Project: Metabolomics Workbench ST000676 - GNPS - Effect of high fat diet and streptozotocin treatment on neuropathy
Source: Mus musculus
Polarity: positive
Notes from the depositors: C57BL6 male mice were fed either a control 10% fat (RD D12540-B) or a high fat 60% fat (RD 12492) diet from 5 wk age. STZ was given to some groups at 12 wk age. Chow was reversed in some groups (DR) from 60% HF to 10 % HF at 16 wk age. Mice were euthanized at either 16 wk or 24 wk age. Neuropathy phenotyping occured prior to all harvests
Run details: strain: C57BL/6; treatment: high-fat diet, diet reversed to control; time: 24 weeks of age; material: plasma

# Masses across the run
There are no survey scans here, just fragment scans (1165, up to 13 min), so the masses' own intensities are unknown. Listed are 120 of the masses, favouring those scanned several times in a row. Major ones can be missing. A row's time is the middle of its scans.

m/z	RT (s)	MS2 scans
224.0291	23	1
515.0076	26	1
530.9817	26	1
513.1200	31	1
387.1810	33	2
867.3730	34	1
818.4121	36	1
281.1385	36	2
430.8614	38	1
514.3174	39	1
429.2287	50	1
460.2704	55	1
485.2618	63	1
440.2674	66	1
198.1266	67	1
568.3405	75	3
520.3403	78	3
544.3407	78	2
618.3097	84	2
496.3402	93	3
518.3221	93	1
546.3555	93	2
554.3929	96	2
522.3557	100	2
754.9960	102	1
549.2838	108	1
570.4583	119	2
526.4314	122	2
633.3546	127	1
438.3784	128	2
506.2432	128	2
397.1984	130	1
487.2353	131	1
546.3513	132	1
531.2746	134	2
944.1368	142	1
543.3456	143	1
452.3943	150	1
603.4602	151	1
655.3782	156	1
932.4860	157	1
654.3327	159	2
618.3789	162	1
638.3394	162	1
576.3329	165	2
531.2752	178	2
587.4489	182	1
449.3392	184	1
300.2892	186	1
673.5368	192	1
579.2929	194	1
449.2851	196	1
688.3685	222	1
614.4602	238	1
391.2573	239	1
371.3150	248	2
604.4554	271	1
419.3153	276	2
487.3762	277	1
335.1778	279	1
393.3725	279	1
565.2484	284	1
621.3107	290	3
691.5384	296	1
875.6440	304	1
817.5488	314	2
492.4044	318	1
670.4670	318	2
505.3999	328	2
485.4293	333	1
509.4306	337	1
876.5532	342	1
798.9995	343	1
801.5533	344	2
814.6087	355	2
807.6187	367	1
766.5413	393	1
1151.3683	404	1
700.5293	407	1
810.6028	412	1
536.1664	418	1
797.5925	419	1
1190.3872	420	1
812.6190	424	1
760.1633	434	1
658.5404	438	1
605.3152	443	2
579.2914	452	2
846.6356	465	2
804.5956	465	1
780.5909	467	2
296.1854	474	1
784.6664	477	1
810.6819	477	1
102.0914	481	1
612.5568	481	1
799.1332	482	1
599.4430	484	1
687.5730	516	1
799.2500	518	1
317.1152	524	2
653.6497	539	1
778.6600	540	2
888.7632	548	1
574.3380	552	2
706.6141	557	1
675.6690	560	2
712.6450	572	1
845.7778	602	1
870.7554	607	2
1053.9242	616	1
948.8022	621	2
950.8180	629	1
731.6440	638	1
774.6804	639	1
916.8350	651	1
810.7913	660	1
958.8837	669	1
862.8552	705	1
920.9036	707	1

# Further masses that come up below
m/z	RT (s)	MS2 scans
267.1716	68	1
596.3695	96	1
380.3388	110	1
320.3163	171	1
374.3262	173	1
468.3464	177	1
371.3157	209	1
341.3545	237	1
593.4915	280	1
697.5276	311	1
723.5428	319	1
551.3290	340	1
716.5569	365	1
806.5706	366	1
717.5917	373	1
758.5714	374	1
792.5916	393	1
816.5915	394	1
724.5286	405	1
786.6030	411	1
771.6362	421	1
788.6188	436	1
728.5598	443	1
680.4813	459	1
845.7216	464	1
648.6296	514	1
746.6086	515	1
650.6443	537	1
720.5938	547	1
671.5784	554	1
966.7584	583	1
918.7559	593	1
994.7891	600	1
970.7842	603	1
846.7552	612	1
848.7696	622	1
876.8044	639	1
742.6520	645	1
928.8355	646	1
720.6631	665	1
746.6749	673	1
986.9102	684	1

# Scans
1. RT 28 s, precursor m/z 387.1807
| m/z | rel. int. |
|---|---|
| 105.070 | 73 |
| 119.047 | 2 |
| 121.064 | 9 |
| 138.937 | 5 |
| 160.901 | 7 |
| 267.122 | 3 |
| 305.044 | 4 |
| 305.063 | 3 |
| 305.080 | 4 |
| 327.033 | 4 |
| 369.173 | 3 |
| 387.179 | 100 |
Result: Tentatively Cc1ccc(C2OC3COC(c4ccc(C)cc4)OC3C(C(O)CO)O2)cc1 (C22H26O6, [M+H]+). A better scan would help confirm this.
Ranked candidates for C22H26O6 [M+H]+:
Cc1ccc(C2OC3COC(c4ccc(C)cc4)OC3C(C(O)CO)O2)cc1 (0.56)
Cc1ccc(COC2OC3COC(c4ccc(C)cc4)OC3C(O)C2O)cc1 (0.04)
not listed (0.40)
Peak assignments:
m/z 387.179 precursor
m/z 267.122 C14H19O5+ loss of C8H8O
m/z 121.064 C8H9O+
m/z 105.070 C8H9+

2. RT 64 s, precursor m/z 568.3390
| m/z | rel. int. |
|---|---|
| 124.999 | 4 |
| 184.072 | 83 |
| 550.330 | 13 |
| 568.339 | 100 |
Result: LPC 22:6, C30H50NO7P, [M+H]+ (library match). Class: lysophosphatidylcholine.
Peak assignments:
m/z 568.339 precursor
m/z 550.330 C30H49NO6P+ loss of H2O
m/z 184.072 C5H15NO4P+
m/z 124.999 C2H6O4P+

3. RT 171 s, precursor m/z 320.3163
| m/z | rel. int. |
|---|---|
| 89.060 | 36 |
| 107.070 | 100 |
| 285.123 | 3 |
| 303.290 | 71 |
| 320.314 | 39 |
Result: Tentatively 2-(2-tetradecoxyethoxy)ethanol, CCCCCCCCCCCCCCOCCOCCO or a related isomer (C18H38O3, [M+NH4]+).
Peak assignments:
m/z 320.314 precursor
m/z 303.290 C18H39O3+ loss of NH3
m/z 107.070 C4H11O3+

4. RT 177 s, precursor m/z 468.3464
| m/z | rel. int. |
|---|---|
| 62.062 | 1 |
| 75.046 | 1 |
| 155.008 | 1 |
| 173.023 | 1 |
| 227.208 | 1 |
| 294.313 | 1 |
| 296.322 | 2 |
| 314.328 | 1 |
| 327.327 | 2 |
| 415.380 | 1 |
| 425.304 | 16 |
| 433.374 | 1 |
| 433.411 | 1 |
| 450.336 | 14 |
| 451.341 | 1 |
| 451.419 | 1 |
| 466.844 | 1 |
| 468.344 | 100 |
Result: Probably LPE O-18:0, C23H50NO6P, as [M+H]+.
Peak assignments:
m/z 468.344 precursor
m/z 450.336 C23H49NO5P+ loss of H2O
m/z 425.304 C21H46O6P+ loss of C2H5N
m/z 327.327 C21H43O2+ loss of C2H8NO4P
m/z 294.313 C20H40N+

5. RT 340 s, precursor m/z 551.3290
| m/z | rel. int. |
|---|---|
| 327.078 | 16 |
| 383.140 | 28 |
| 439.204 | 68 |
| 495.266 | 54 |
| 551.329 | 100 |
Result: Tentatively bis(2,4-ditert-butylphenyl) phenyl phosphate, CC(C)(C)c1ccc(OP(=O)(Oc2ccccc2)Oc2ccc(C(C)(C)C)cc2C(C)(C)C)c(C(C)(C)C)c1 (C34H47O4P, [M+H]+). Likely class: Organic phosphoric acids and derivatives.
Ranked candidates for C34H47O4P [M+H]+:
bis(2,4-ditert-butylphenyl) phenyl phosphate, CC(C)(C)c1ccc(OP(=O)(Oc2ccccc2)Oc2ccc(C(C)(C)C)cc2C(C)(C)C)c(C(C)(C)C)c1 (0.55)
not listed (0.45)
Peak assignments:
m/z 551.329 precursor
m/z 495.266 C30H40O4P+ loss of C4H8
m/z 439.204 C26H32O4P+ loss of C8H16
m/z 383.140 C22H24O4P+ loss of C12H24
m/z 327.078 C18H16O4P+

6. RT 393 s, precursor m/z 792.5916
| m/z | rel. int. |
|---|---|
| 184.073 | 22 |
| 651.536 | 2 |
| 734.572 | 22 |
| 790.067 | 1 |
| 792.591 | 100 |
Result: Level 3: PC O-38:6 | C46H82NO7P | [M+H]+. Sum composition; the individual chains are not resolved.
Peak assignments:
m/z 792.591 precursor
m/z 184.073 C5H15NO4P+

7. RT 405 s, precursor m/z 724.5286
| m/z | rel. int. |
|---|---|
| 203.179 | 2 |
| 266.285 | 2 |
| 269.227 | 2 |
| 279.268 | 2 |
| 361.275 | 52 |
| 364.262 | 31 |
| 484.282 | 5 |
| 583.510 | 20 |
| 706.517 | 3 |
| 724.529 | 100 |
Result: Tentatively the lipid PE O-36:5 (C41H74NO7P, [M+H]+).
Peak assignments:
m/z 724.529 precursor
m/z 706.517 C41H73NO6P+ loss of H2O
m/z 583.510 C39H67O3+ loss of C2H8NO4P
m/z 484.282 C25H43NO6P+
m/z 361.275 C23H37O3+
m/z 279.268 C19H35O+
m/z 266.285 C18H36N+
m/z 203.179 C15H23+

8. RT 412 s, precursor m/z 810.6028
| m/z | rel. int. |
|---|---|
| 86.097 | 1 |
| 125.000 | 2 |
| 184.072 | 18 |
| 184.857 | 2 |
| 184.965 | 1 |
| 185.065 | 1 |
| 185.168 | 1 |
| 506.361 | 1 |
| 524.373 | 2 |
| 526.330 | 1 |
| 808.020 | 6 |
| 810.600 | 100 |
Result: Fragments are those of a phosphatidylcholine. Mass fits PC 38:4, C46H84NO8P, as [M+H]+. Sum composition; the individual chains are not resolved.
Peak assignments:
m/z 810.600 precursor
m/z 526.330 C28H49NO6P+
m/z 524.373 C26H55NO7P+
m/z 184.072 C5H15NO4P+
m/z 125.000 C2H6O4P+
m/z 86.097 C5H12N+

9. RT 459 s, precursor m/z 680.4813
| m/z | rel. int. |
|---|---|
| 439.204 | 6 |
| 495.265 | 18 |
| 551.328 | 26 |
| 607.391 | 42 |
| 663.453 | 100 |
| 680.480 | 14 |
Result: Tentatively Tris(2,4-di-tert-butylphenyl)phosphate, CC(C)(C)c1ccc(OP(=O)(Oc2ccc(C(C)(C)C)cc2C(C)(C)C)Oc2ccc(C(C)(C)C)cc2C(C)(C)C)c(C(C)(C)C)c1 (C42H63O4P, [M+NH4]+). Likely class: Organic phosphoric acids and derivatives.
Ranked candidates for C42H63O4P [M+NH4]+:
Tris(2,4-di-tert-butylphenyl)phosphate, CC(C)(C)c1ccc(OP(=O)(Oc2ccc(C(C)(C)C)cc2C(C)(C)C)Oc2ccc(C(C)(C)C)cc2C(C)(C)C)c(C(C)(C)C)c1 (0.61)
tris(3,5-ditert-butylphenyl) phosphate, CC(C)(C)c1cc(OP(=O)(Oc2cc(C(C)(C)C)cc(C(C)(C)C)c2)Oc2cc(C(C)(C)C)cc(C(C)(C)C)c2)cc(C(C)(C)C)c1 (0.04)
not listed (0.35)
Peak assignments:
m/z 680.480 precursor
m/z 663.453 C42H64O4P+ loss of NH3
m/z 607.391 C38H56O4P+ loss of C4H11N
m/z 551.328 C34H48O4P+ loss of C8H19N
m/z 495.265 C30H40O4P+ loss of C12H27N
m/z 439.204 C26H32O4P+

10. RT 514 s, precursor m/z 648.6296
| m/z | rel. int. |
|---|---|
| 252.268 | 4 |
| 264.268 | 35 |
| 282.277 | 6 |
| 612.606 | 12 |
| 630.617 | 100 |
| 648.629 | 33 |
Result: Fragments are those of a ceramide. Mass fits Cer 18:1;O2/24:1, C42H81NO3, as [M+H]+. Double-bond positions are not determined.
Peak assignments:
m/z 648.629 precursor
m/z 630.617 C42H80NO2+ loss of H2O
m/z 612.606 C42H78NO+ loss of 2 H2O
m/z 282.277 C18H36NO+
m/z 264.268 C18H34N+

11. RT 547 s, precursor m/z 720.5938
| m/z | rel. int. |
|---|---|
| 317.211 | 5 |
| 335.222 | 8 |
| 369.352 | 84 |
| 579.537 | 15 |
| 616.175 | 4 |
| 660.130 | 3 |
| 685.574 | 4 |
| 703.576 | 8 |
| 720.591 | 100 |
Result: Tentatively CCCCCC(O)C=CC1C(=O)C=CC1CC=CCCCC(=O)OC1CCC2(C)C(=CCC3C2CCC2(C)C(C(C)CCCC(C)C)CCC32)C1 (C47H74O4, [M+NH4]+). Likely class: Steroids and steroid derivatives.
Ranked candidates for C47H74O4 [M+NH4]+:
CCCCCC(O)C=CC1C(=O)C=CC1CC=CCCCC(=O)OC1CCC2(C)C(=CCC3C2CCC2(C)C(C(C)CCCC(C)C)CCC32)C1 (0.70)
not listed (0.30)
Peak assignments:
m/z 720.591 precursor
m/z 369.352 C27H45+
m/z 335.222 C20H31O4+
m/z 317.211 C20H29O3+

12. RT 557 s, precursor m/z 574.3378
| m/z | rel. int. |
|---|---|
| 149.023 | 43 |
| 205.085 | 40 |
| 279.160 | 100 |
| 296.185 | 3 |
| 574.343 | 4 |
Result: Likely Dibutyl phthalate, CCCCOC(=O)c1ccccc1C(=O)OCCCC or a close isomer (C16H22O4, [2M+NH4]+). Likely class: Benzene and substituted derivatives. Another ion of the same compound would help confirm this.
Peak assignments:
m/z 574.343 precursor
m/z 279.160 C16H23O4+
m/z 205.085 C12H13O3+
m/z 149.023 C8H5O3+

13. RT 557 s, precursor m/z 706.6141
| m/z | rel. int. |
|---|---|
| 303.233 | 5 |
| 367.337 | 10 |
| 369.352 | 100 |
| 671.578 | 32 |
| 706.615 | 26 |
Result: [M+NH4]+ of CE 20:4;O, C47H76O3.
Peak assignments:
m/z 706.615 precursor
m/z 671.578 C47H75O2+ loss of H2O + NH3
m/z 369.352 C27H45+
m/z 367.337 C27H43+
m/z 303.233 C20H31O2+

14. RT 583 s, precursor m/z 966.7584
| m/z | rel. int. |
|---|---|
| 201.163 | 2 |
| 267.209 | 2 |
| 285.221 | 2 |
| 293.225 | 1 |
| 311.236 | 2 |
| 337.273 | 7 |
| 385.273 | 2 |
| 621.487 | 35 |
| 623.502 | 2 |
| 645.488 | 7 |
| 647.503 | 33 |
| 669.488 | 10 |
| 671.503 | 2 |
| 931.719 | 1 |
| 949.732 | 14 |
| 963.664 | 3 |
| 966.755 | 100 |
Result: [M+NH4]+ of TG 60:13, C63H96O6 (rule-based lipid annotation).
Peak assignments:
m/z 966.755 precursor
m/z 949.732 C63H97O6+ loss of NH3
m/z 671.503 C45H67O4+
m/z 669.488 C45H65O4+
m/z 647.503 C43H67O4+
m/z 645.488 C43H65O4+
m/z 623.502 C41H67O4+
m/z 621.487 C41H65O4+
m/z 385.273 C25H37O3+
m/z 337.273 C21H37O3+
m/z 311.236 C22H31O+
m/z 285.221 C20H29O+
m/z 267.209 C20H27+
m/z 201.163 C15H21+

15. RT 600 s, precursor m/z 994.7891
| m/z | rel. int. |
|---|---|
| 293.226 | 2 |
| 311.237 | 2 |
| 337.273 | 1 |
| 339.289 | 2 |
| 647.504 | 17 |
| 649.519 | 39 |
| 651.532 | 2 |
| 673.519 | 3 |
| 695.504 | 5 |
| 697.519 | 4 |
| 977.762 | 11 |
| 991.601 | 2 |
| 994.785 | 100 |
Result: triacylglycerol; TG 62:13; C65H100O6; [M+NH4]+. Sum composition; the individual chains are not resolved.
Peak assignments:
m/z 994.785 precursor
m/z 977.762 C65H101O6+ loss of NH3
m/z 697.519 C47H69O4+
m/z 695.504 C47H67O4+
m/z 673.519 C45H69O4+
m/z 651.532 C43H71O4+
m/z 649.519 C43H69O4+
m/z 647.504 C43H67O4+
m/z 339.289 C21H39O3+
m/z 311.237 C22H31O+

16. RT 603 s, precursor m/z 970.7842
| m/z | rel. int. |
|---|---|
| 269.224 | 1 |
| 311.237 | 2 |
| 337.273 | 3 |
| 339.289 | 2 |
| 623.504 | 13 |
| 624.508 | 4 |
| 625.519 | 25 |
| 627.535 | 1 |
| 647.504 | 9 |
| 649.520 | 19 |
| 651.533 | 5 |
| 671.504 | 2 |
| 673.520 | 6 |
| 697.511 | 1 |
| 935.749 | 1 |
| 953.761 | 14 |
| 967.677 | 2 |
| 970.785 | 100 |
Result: [M+NH4]+ of TG 60:11, C63H100O6 (rule-based lipid annotation). Only the total of carbons and double bonds is known.
Peak assignments:
m/z 970.785 precursor
m/z 953.761 C63H101O6+ loss of NH3
m/z 935.749 C63H99O5+ loss of H2O + NH3
m/z 673.520 C45H69O4+
m/z 671.504 C45H67O4+
m/z 651.533 C43H71O4+
m/z 649.520 C43H69O4+
m/z 647.504 C43H67O4+
m/z 627.535 C41H71O4+
m/z 625.519 C41H69O4+
m/z 623.504 C41H67O4+
m/z 339.289 C21H39O3+
m/z 337.273 C21H37O3+
m/z 311.237 C22H31O+
m/z 269.224 C20H29+

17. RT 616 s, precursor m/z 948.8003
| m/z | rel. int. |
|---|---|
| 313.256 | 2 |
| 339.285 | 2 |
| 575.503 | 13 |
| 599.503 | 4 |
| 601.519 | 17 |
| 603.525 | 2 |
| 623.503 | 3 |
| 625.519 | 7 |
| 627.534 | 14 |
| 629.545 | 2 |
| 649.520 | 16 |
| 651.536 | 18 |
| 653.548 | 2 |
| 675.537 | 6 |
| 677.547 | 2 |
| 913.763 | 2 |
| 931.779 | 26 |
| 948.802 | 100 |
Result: [M+NH4]+ of TG 58:8, C61H102O6 (rule-based lipid annotation).
Peak assignments:
m/z 948.802 precursor
m/z 931.779 C61H103O6+ loss of NH3
m/z 913.763 C61H101O5+ loss of H2O + NH3
m/z 677.547 C45H73O4+
m/z 675.537 C45H71O4+
m/z 653.548 C43H73O4+
m/z 651.536 C43H71O4+
m/z 649.520 C43H69O4+
m/z 627.534 C41H71O4+
m/z 625.519 C41H69O4+
m/z 623.503 C41H67O4+
m/z 601.519 C39H69O4+
m/z 599.503 C39H67O4+
m/z 575.503 C37H67O4+

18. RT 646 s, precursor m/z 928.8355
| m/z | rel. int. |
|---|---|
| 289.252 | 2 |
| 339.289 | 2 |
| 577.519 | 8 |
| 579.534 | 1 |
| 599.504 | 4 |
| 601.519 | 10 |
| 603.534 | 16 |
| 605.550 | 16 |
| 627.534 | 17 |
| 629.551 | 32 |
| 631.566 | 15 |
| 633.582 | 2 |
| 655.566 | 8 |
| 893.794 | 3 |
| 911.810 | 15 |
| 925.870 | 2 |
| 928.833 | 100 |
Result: triacylglycerol; TG 56:4; C59H106O6; [M+NH4]+.
Peak assignments:
m/z 928.833 precursor
m/z 911.810 C59H107O6+ loss of NH3
m/z 893.794 C59H105O5+ loss of H2O + NH3
m/z 655.566 C43H75O4+
m/z 633.582 C41H77O4+
m/z 631.566 C41H75O4+
m/z 629.551 C41H73O4+
m/z 627.534 C41H71O4+
m/z 605.550 C39H73O4+
m/z 603.534 C39H71O4+
m/z 601.519 C39H69O4+
m/z 599.504 C39H67O4+
m/z 577.519 C37H69O4+
m/z 339.289 C21H39O3+
m/z 289.252 C20H33O+

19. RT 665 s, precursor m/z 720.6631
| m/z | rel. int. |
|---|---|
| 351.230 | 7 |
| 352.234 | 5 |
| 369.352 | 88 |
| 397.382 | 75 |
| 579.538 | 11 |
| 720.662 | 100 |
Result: cholesteryl ester; CE 22:3; C49H82O2; [M+NH4]+. The chain is known only by its carbons and double bonds.
Peak assignments:
m/z 720.662 precursor
m/z 579.538 C40H69NO+•
m/z 397.382 C29H49+
m/z 369.352 C27H45+
m/z 351.230 C24H31O2+

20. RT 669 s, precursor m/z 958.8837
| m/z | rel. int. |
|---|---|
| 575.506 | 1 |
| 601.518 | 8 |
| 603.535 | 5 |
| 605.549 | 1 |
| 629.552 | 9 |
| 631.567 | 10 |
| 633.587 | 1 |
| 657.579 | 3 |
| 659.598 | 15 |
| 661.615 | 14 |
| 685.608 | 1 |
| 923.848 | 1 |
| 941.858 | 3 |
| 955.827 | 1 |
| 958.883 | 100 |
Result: Lipid: TG 58:3 (C61H112O6, [M+NH4]+).
Peak assignments:
m/z 958.883 precursor
m/z 941.858 C61H113O6+ loss of NH3
m/z 685.608 C45H81O4+
m/z 661.615 C43H81O4+
m/z 659.598 C43H79O4+
m/z 657.579 C43H77O4+
m/z 631.567 C41H75O4+
m/z 629.552 C41H73O4+
m/z 603.535 C39H71O4+
m/z 601.518 C39H69O4+
m/z 575.506 C37H67O4+

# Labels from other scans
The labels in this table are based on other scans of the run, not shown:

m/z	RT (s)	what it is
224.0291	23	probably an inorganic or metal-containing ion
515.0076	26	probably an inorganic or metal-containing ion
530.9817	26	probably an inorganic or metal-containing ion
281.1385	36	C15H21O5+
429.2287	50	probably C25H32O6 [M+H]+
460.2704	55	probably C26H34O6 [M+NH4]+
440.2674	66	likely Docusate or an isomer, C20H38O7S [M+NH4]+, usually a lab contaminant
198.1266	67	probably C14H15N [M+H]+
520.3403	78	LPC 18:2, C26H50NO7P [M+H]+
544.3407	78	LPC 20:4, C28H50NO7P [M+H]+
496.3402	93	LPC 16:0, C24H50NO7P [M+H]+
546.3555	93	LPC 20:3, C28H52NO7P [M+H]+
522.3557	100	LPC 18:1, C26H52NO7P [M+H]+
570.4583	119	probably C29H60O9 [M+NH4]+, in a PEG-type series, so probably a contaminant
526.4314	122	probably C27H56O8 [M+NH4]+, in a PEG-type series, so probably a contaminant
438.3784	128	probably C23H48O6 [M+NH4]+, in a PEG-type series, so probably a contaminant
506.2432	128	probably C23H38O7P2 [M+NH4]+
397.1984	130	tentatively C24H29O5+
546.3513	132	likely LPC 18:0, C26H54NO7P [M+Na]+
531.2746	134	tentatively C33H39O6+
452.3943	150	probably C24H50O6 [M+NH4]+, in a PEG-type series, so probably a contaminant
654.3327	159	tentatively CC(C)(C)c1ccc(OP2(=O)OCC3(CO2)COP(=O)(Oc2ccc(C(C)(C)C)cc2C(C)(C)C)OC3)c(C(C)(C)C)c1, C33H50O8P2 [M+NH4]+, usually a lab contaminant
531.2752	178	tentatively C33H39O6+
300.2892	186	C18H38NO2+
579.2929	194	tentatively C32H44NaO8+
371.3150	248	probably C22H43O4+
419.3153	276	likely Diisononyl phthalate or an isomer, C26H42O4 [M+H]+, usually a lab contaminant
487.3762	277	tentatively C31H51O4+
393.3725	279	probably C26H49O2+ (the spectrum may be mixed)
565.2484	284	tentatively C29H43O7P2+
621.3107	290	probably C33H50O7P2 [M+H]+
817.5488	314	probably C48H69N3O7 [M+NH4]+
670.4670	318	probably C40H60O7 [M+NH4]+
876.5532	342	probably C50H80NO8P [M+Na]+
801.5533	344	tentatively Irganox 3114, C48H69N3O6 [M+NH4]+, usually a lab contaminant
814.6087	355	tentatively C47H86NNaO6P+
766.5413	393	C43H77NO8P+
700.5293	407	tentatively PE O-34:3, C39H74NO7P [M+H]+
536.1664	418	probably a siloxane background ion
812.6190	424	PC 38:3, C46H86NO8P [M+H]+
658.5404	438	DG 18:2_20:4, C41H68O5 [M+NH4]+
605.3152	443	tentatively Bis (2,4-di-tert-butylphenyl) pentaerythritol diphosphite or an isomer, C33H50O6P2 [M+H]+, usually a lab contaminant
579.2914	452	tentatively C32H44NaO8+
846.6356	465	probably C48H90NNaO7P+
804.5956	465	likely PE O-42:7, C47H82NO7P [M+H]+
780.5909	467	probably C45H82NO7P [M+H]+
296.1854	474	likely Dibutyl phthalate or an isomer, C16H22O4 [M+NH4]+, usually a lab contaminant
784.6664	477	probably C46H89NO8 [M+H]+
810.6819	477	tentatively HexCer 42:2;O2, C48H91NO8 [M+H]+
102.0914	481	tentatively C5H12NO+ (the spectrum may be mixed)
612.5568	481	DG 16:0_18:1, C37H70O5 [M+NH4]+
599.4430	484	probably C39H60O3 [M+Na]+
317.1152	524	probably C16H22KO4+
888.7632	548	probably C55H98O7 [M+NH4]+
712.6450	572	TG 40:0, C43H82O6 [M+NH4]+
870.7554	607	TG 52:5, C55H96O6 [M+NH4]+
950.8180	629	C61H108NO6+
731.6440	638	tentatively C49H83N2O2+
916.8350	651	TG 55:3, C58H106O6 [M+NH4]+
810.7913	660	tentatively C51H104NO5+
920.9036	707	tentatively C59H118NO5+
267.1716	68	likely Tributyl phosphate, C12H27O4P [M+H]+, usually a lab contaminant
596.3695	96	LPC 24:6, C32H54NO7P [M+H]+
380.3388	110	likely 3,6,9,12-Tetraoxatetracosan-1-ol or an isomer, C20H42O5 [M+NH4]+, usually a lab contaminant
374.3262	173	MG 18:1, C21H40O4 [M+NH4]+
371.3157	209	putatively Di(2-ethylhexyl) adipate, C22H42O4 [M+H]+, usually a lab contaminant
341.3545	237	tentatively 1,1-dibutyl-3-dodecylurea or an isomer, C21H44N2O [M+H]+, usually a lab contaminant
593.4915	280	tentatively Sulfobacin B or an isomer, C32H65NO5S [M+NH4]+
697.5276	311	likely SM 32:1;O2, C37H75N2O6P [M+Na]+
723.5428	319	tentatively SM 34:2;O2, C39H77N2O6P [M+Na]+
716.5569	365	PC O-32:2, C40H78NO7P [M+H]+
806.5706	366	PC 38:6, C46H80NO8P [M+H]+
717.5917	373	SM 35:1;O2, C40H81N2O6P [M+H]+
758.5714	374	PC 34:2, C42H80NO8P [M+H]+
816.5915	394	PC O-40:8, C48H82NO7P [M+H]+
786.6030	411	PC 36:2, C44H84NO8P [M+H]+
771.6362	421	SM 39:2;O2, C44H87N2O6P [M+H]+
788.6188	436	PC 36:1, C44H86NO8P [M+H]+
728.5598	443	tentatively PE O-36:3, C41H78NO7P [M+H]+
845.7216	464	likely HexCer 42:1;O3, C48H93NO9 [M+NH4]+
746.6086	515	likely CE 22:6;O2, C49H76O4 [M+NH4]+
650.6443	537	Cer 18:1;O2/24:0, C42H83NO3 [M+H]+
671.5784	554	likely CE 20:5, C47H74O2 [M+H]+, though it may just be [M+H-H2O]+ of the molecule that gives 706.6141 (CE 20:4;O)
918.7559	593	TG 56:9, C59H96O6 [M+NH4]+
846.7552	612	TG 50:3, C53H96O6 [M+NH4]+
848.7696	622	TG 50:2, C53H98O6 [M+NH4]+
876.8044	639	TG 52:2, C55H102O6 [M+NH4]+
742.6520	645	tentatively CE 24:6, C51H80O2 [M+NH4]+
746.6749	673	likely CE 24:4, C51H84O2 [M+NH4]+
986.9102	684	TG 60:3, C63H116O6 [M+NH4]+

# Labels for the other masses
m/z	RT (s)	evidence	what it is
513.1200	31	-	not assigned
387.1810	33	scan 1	tentatively Cc1ccc(C2OC3COC(c4ccc(C)cc4)OC3C(C(O)CO)O2)cc1, C22H26O6 [M+H]+
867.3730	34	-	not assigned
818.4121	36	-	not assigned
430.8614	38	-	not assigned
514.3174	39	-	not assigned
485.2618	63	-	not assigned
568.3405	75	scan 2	putatively LPC 22:6, C30H50NO7P [M+H]+
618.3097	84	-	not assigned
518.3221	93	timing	probably [M+Na]+ of the molecule that gives 496.3402 (LPC 16:0)
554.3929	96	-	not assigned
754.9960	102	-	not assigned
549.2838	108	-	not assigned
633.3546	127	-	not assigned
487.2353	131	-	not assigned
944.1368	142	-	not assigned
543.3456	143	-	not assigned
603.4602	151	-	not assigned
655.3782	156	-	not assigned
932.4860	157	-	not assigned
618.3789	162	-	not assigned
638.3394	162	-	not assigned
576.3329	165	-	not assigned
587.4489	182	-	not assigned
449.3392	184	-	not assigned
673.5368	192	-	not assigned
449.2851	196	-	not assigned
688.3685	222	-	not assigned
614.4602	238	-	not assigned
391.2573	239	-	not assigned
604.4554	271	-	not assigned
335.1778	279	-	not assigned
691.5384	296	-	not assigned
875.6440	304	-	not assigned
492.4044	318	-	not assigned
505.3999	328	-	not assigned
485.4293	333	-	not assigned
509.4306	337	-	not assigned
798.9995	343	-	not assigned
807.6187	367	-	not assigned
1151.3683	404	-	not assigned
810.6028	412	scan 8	PC 38:4, C46H84NO8P [M+H]+
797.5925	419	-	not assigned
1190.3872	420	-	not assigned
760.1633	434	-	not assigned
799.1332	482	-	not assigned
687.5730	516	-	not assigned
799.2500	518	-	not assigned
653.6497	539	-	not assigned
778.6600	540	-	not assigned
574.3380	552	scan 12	likely Dibutyl phthalate or an isomer, C16H22O4 [2M+NH4]+, usually a lab contaminant
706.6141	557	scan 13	CE 20:4;O, C47H76O3 [M+NH4]+
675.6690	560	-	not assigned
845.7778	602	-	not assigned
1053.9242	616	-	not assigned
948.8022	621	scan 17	TG 58:8, C61H102O6 [M+NH4]+
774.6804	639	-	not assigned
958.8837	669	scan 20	TG 58:3, C61H112O6 [M+NH4]+
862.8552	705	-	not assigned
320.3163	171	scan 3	tentatively 2-(2-tetradecoxyethoxy)ethanol or an isomer, C18H38O3 [M+NH4]+, usually a lab contaminant
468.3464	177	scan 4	likely LPE O-18:0, C23H50NO6P [M+H]+
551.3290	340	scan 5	tentatively bis(2,4-ditert-butylphenyl) phenyl phosphate, C34H47O4P [M+H]+, usually a lab contaminant
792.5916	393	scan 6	PC O-38:6, C46H82NO7P [M+H]+
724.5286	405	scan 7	tentatively PE O-36:5, C41H74NO7P [M+H]+
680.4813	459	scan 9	tentatively Tris(2,4-di-tert-butylphenyl)phosphate, C42H63O4P [M+NH4]+, usually a lab contaminant
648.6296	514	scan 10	Cer 18:1;O2/24:1, C42H81NO3 [M+H]+
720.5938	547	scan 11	tentatively CCCCCC(O)C=CC1C(=O)C=CC1CC=CCCCC(=O)OC1CCC2(C)C(=CCC3C2CCC2(C)C(C(C)CCCC(C)C)CCC32)C1, C47H74O4 [M+NH4]+
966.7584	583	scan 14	TG 60:13, C63H96O6 [M+NH4]+
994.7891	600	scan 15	TG 62:13, C65H100O6 [M+NH4]+
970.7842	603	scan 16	TG 60:11, C63H100O6 [M+NH4]+
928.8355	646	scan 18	TG 56:4, C59H106O6 [M+NH4]+
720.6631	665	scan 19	CE 22:3, C49H82O2 [M+NH4]+

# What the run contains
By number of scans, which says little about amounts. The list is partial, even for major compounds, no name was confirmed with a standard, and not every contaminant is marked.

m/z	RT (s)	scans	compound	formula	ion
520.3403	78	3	LPC 18:2	C26H50NO7P	[M+H]+
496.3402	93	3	LPC 16:0	C24H50NO7P	[M+H]+
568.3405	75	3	putatively LPC 22:6	C30H50NO7P	[M+H]+
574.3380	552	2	likely Dibutyl phthalate or an isomer, usually a lab contaminant	C16H22O4	[2M+NH4]+
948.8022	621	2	TG 58:8	C61H102O6	[M+NH4]+
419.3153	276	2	likely Diisononyl phthalate or an isomer, usually a lab contaminant	C26H42O4	[M+H]+
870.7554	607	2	TG 52:5	C55H96O6	[M+NH4]+
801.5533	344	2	tentatively Irganox 3114, usually a lab contaminant	C48H69N3O6	[M+NH4]+
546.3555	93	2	LPC 20:3	C28H52NO7P	[M+H]+
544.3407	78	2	LPC 20:4	C28H50NO7P	[M+H]+
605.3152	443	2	tentatively Bis (2,4-di-tert-butylphenyl) pentaerythritol diphosphite or an isomer, usually a lab contaminant	C33H50O6P2	[M+H]+
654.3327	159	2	tentatively CC(C)(C)c1ccc(OP2(=O)OCC3(CO2)COP(=O)(Oc2ccc(C(C)(C)C)cc2C(C)(C)C)OC3)c(C(C)(C)C)c1, usually a lab contaminant	C33H50O8P2	[M+NH4]+
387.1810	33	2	tentatively Cc1ccc(C2OC3COC(c4ccc(C)cc4)OC3C(C(O)CO)O2)cc1	C22H26O6	[M+H]+
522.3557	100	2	LPC 18:1	C26H52NO7P	[M+H]+
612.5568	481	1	DG 16:0_18:1	C37H70O5	[M+NH4]+
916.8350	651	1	TG 55:3	C58H106O6	[M+NH4]+
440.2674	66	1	likely Docusate or an isomer, usually a lab contaminant	C20H38O7S	[M+NH4]+
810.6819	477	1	tentatively HexCer 42:2;O2	C48H91NO8	[M+H]+
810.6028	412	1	PC 38:4	C46H84NO8P	[M+H]+
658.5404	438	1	DG 18:2_20:4	C41H68O5	[M+NH4]+
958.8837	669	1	TG 58:3	C61H112O6	[M+NH4]+
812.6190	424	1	PC 38:3	C46H86NO8P	[M+H]+
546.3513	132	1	likely LPC 18:0	C26H54NO7P	[M+Na]+
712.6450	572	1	TG 40:0	C43H82O6	[M+NH4]+
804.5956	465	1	likely PE O-42:7	C47H82NO7P	[M+H]+
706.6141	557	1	CE 20:4;O	C47H76O3	[M+NH4]+
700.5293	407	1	tentatively PE O-34:3	C39H74NO7P	[M+H]+
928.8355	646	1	TG 56:4	C59H106O6	[M+NH4]+
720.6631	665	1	CE 22:3	C49H82O2	[M+NH4]+
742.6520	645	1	tentatively CE 24:6	C51H80O2	[M+NH4]+
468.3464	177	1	likely LPE O-18:0	C23H50NO6P	[M+H]+
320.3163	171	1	tentatively 2-(2-tetradecoxyethoxy)ethanol or an isomer, usually a lab contaminant	C18H38O3	[M+NH4]+
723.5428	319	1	tentatively SM 34:2;O2	C39H77N2O6P	[M+Na]+
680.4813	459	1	tentatively Tris(2,4-di-tert-butylphenyl)phosphate, usually a lab contaminant	C42H63O4P	[M+NH4]+
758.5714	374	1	PC 34:2	C42H80NO8P	[M+H]+
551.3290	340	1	tentatively bis(2,4-ditert-butylphenyl) phenyl phosphate, usually a lab contaminant	C34H47O4P	[M+H]+
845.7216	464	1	likely HexCer 42:1;O3	C48H93NO9	[M+NH4]+
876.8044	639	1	TG 52:2	C55H102O6	[M+NH4]+
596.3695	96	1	LPC 24:6	C32H54NO7P	[M+H]+
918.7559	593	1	TG 56:9	C59H96O6	[M+NH4]+
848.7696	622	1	TG 50:2	C53H98O6	[M+NH4]+
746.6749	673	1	likely CE 24:4	C51H84O2	[M+NH4]+
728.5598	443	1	tentatively PE O-36:3	C41H78NO7P	[M+H]+
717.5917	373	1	SM 35:1;O2	C40H81N2O6P	[M+H]+
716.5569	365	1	PC O-32:2	C40H78NO7P	[M+H]+
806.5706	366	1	PC 38:6	C46H80NO8P	[M+H]+
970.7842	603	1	TG 60:11	C63H100O6	[M+NH4]+
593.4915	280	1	tentatively Sulfobacin B or an isomer	C32H65NO5S	[M+NH4]+
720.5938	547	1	tentatively CCCCCC(O)C=CC1C(=O)C=CC1CC=CCCCC(=O)OC1CCC2(C)C(=CCC3C2CCC2(C)C(C(C)CCCC(C)C)CCC32)C1	C47H74O4	[M+NH4]+
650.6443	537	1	Cer 18:1;O2/24:0	C42H83NO3	[M+H]+
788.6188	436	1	PC 36:1	C44H86NO8P	[M+H]+
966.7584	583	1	TG 60:13	C63H96O6	[M+NH4]+
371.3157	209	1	putatively Di(2-ethylhexyl) adipate, usually a lab contaminant	C22H42O4	[M+H]+
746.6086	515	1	likely CE 22:6;O2	C49H76O4	[M+NH4]+
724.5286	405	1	tentatively PE O-36:5	C41H74NO7P	[M+H]+
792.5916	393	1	PC O-38:6	C46H82NO7P	[M+H]+
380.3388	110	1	likely 3,6,9,12-Tetraoxatetracosan-1-ol or an isomer, usually a lab contaminant	C20H42O5	[M+NH4]+
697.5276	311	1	likely SM 32:1;O2	C37H75N2O6P	[M+Na]+
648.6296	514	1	Cer 18:1;O2/24:1	C42H81NO3	[M+H]+
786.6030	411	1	PC 36:2	C44H84NO8P	[M+H]+
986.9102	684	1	TG 60:3	C63H116O6	[M+NH4]+
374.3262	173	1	MG 18:1	C21H40O4	[M+NH4]+
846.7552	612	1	TG 50:3	C53H96O6	[M+NH4]+
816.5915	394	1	PC O-40:8	C48H82NO7P	[M+H]+
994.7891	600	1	TG 62:13	C65H100O6	[M+NH4]+
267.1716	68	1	likely Tributyl phosphate, usually a lab contaminant	C12H27O4P	[M+H]+
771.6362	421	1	SM 39:2;O2	C44H87N2O6P	[M+H]+
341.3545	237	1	tentatively 1,1-dibutyl-3-dodecylurea or an isomer, usually a lab contaminant	C21H44N2O	[M+H]+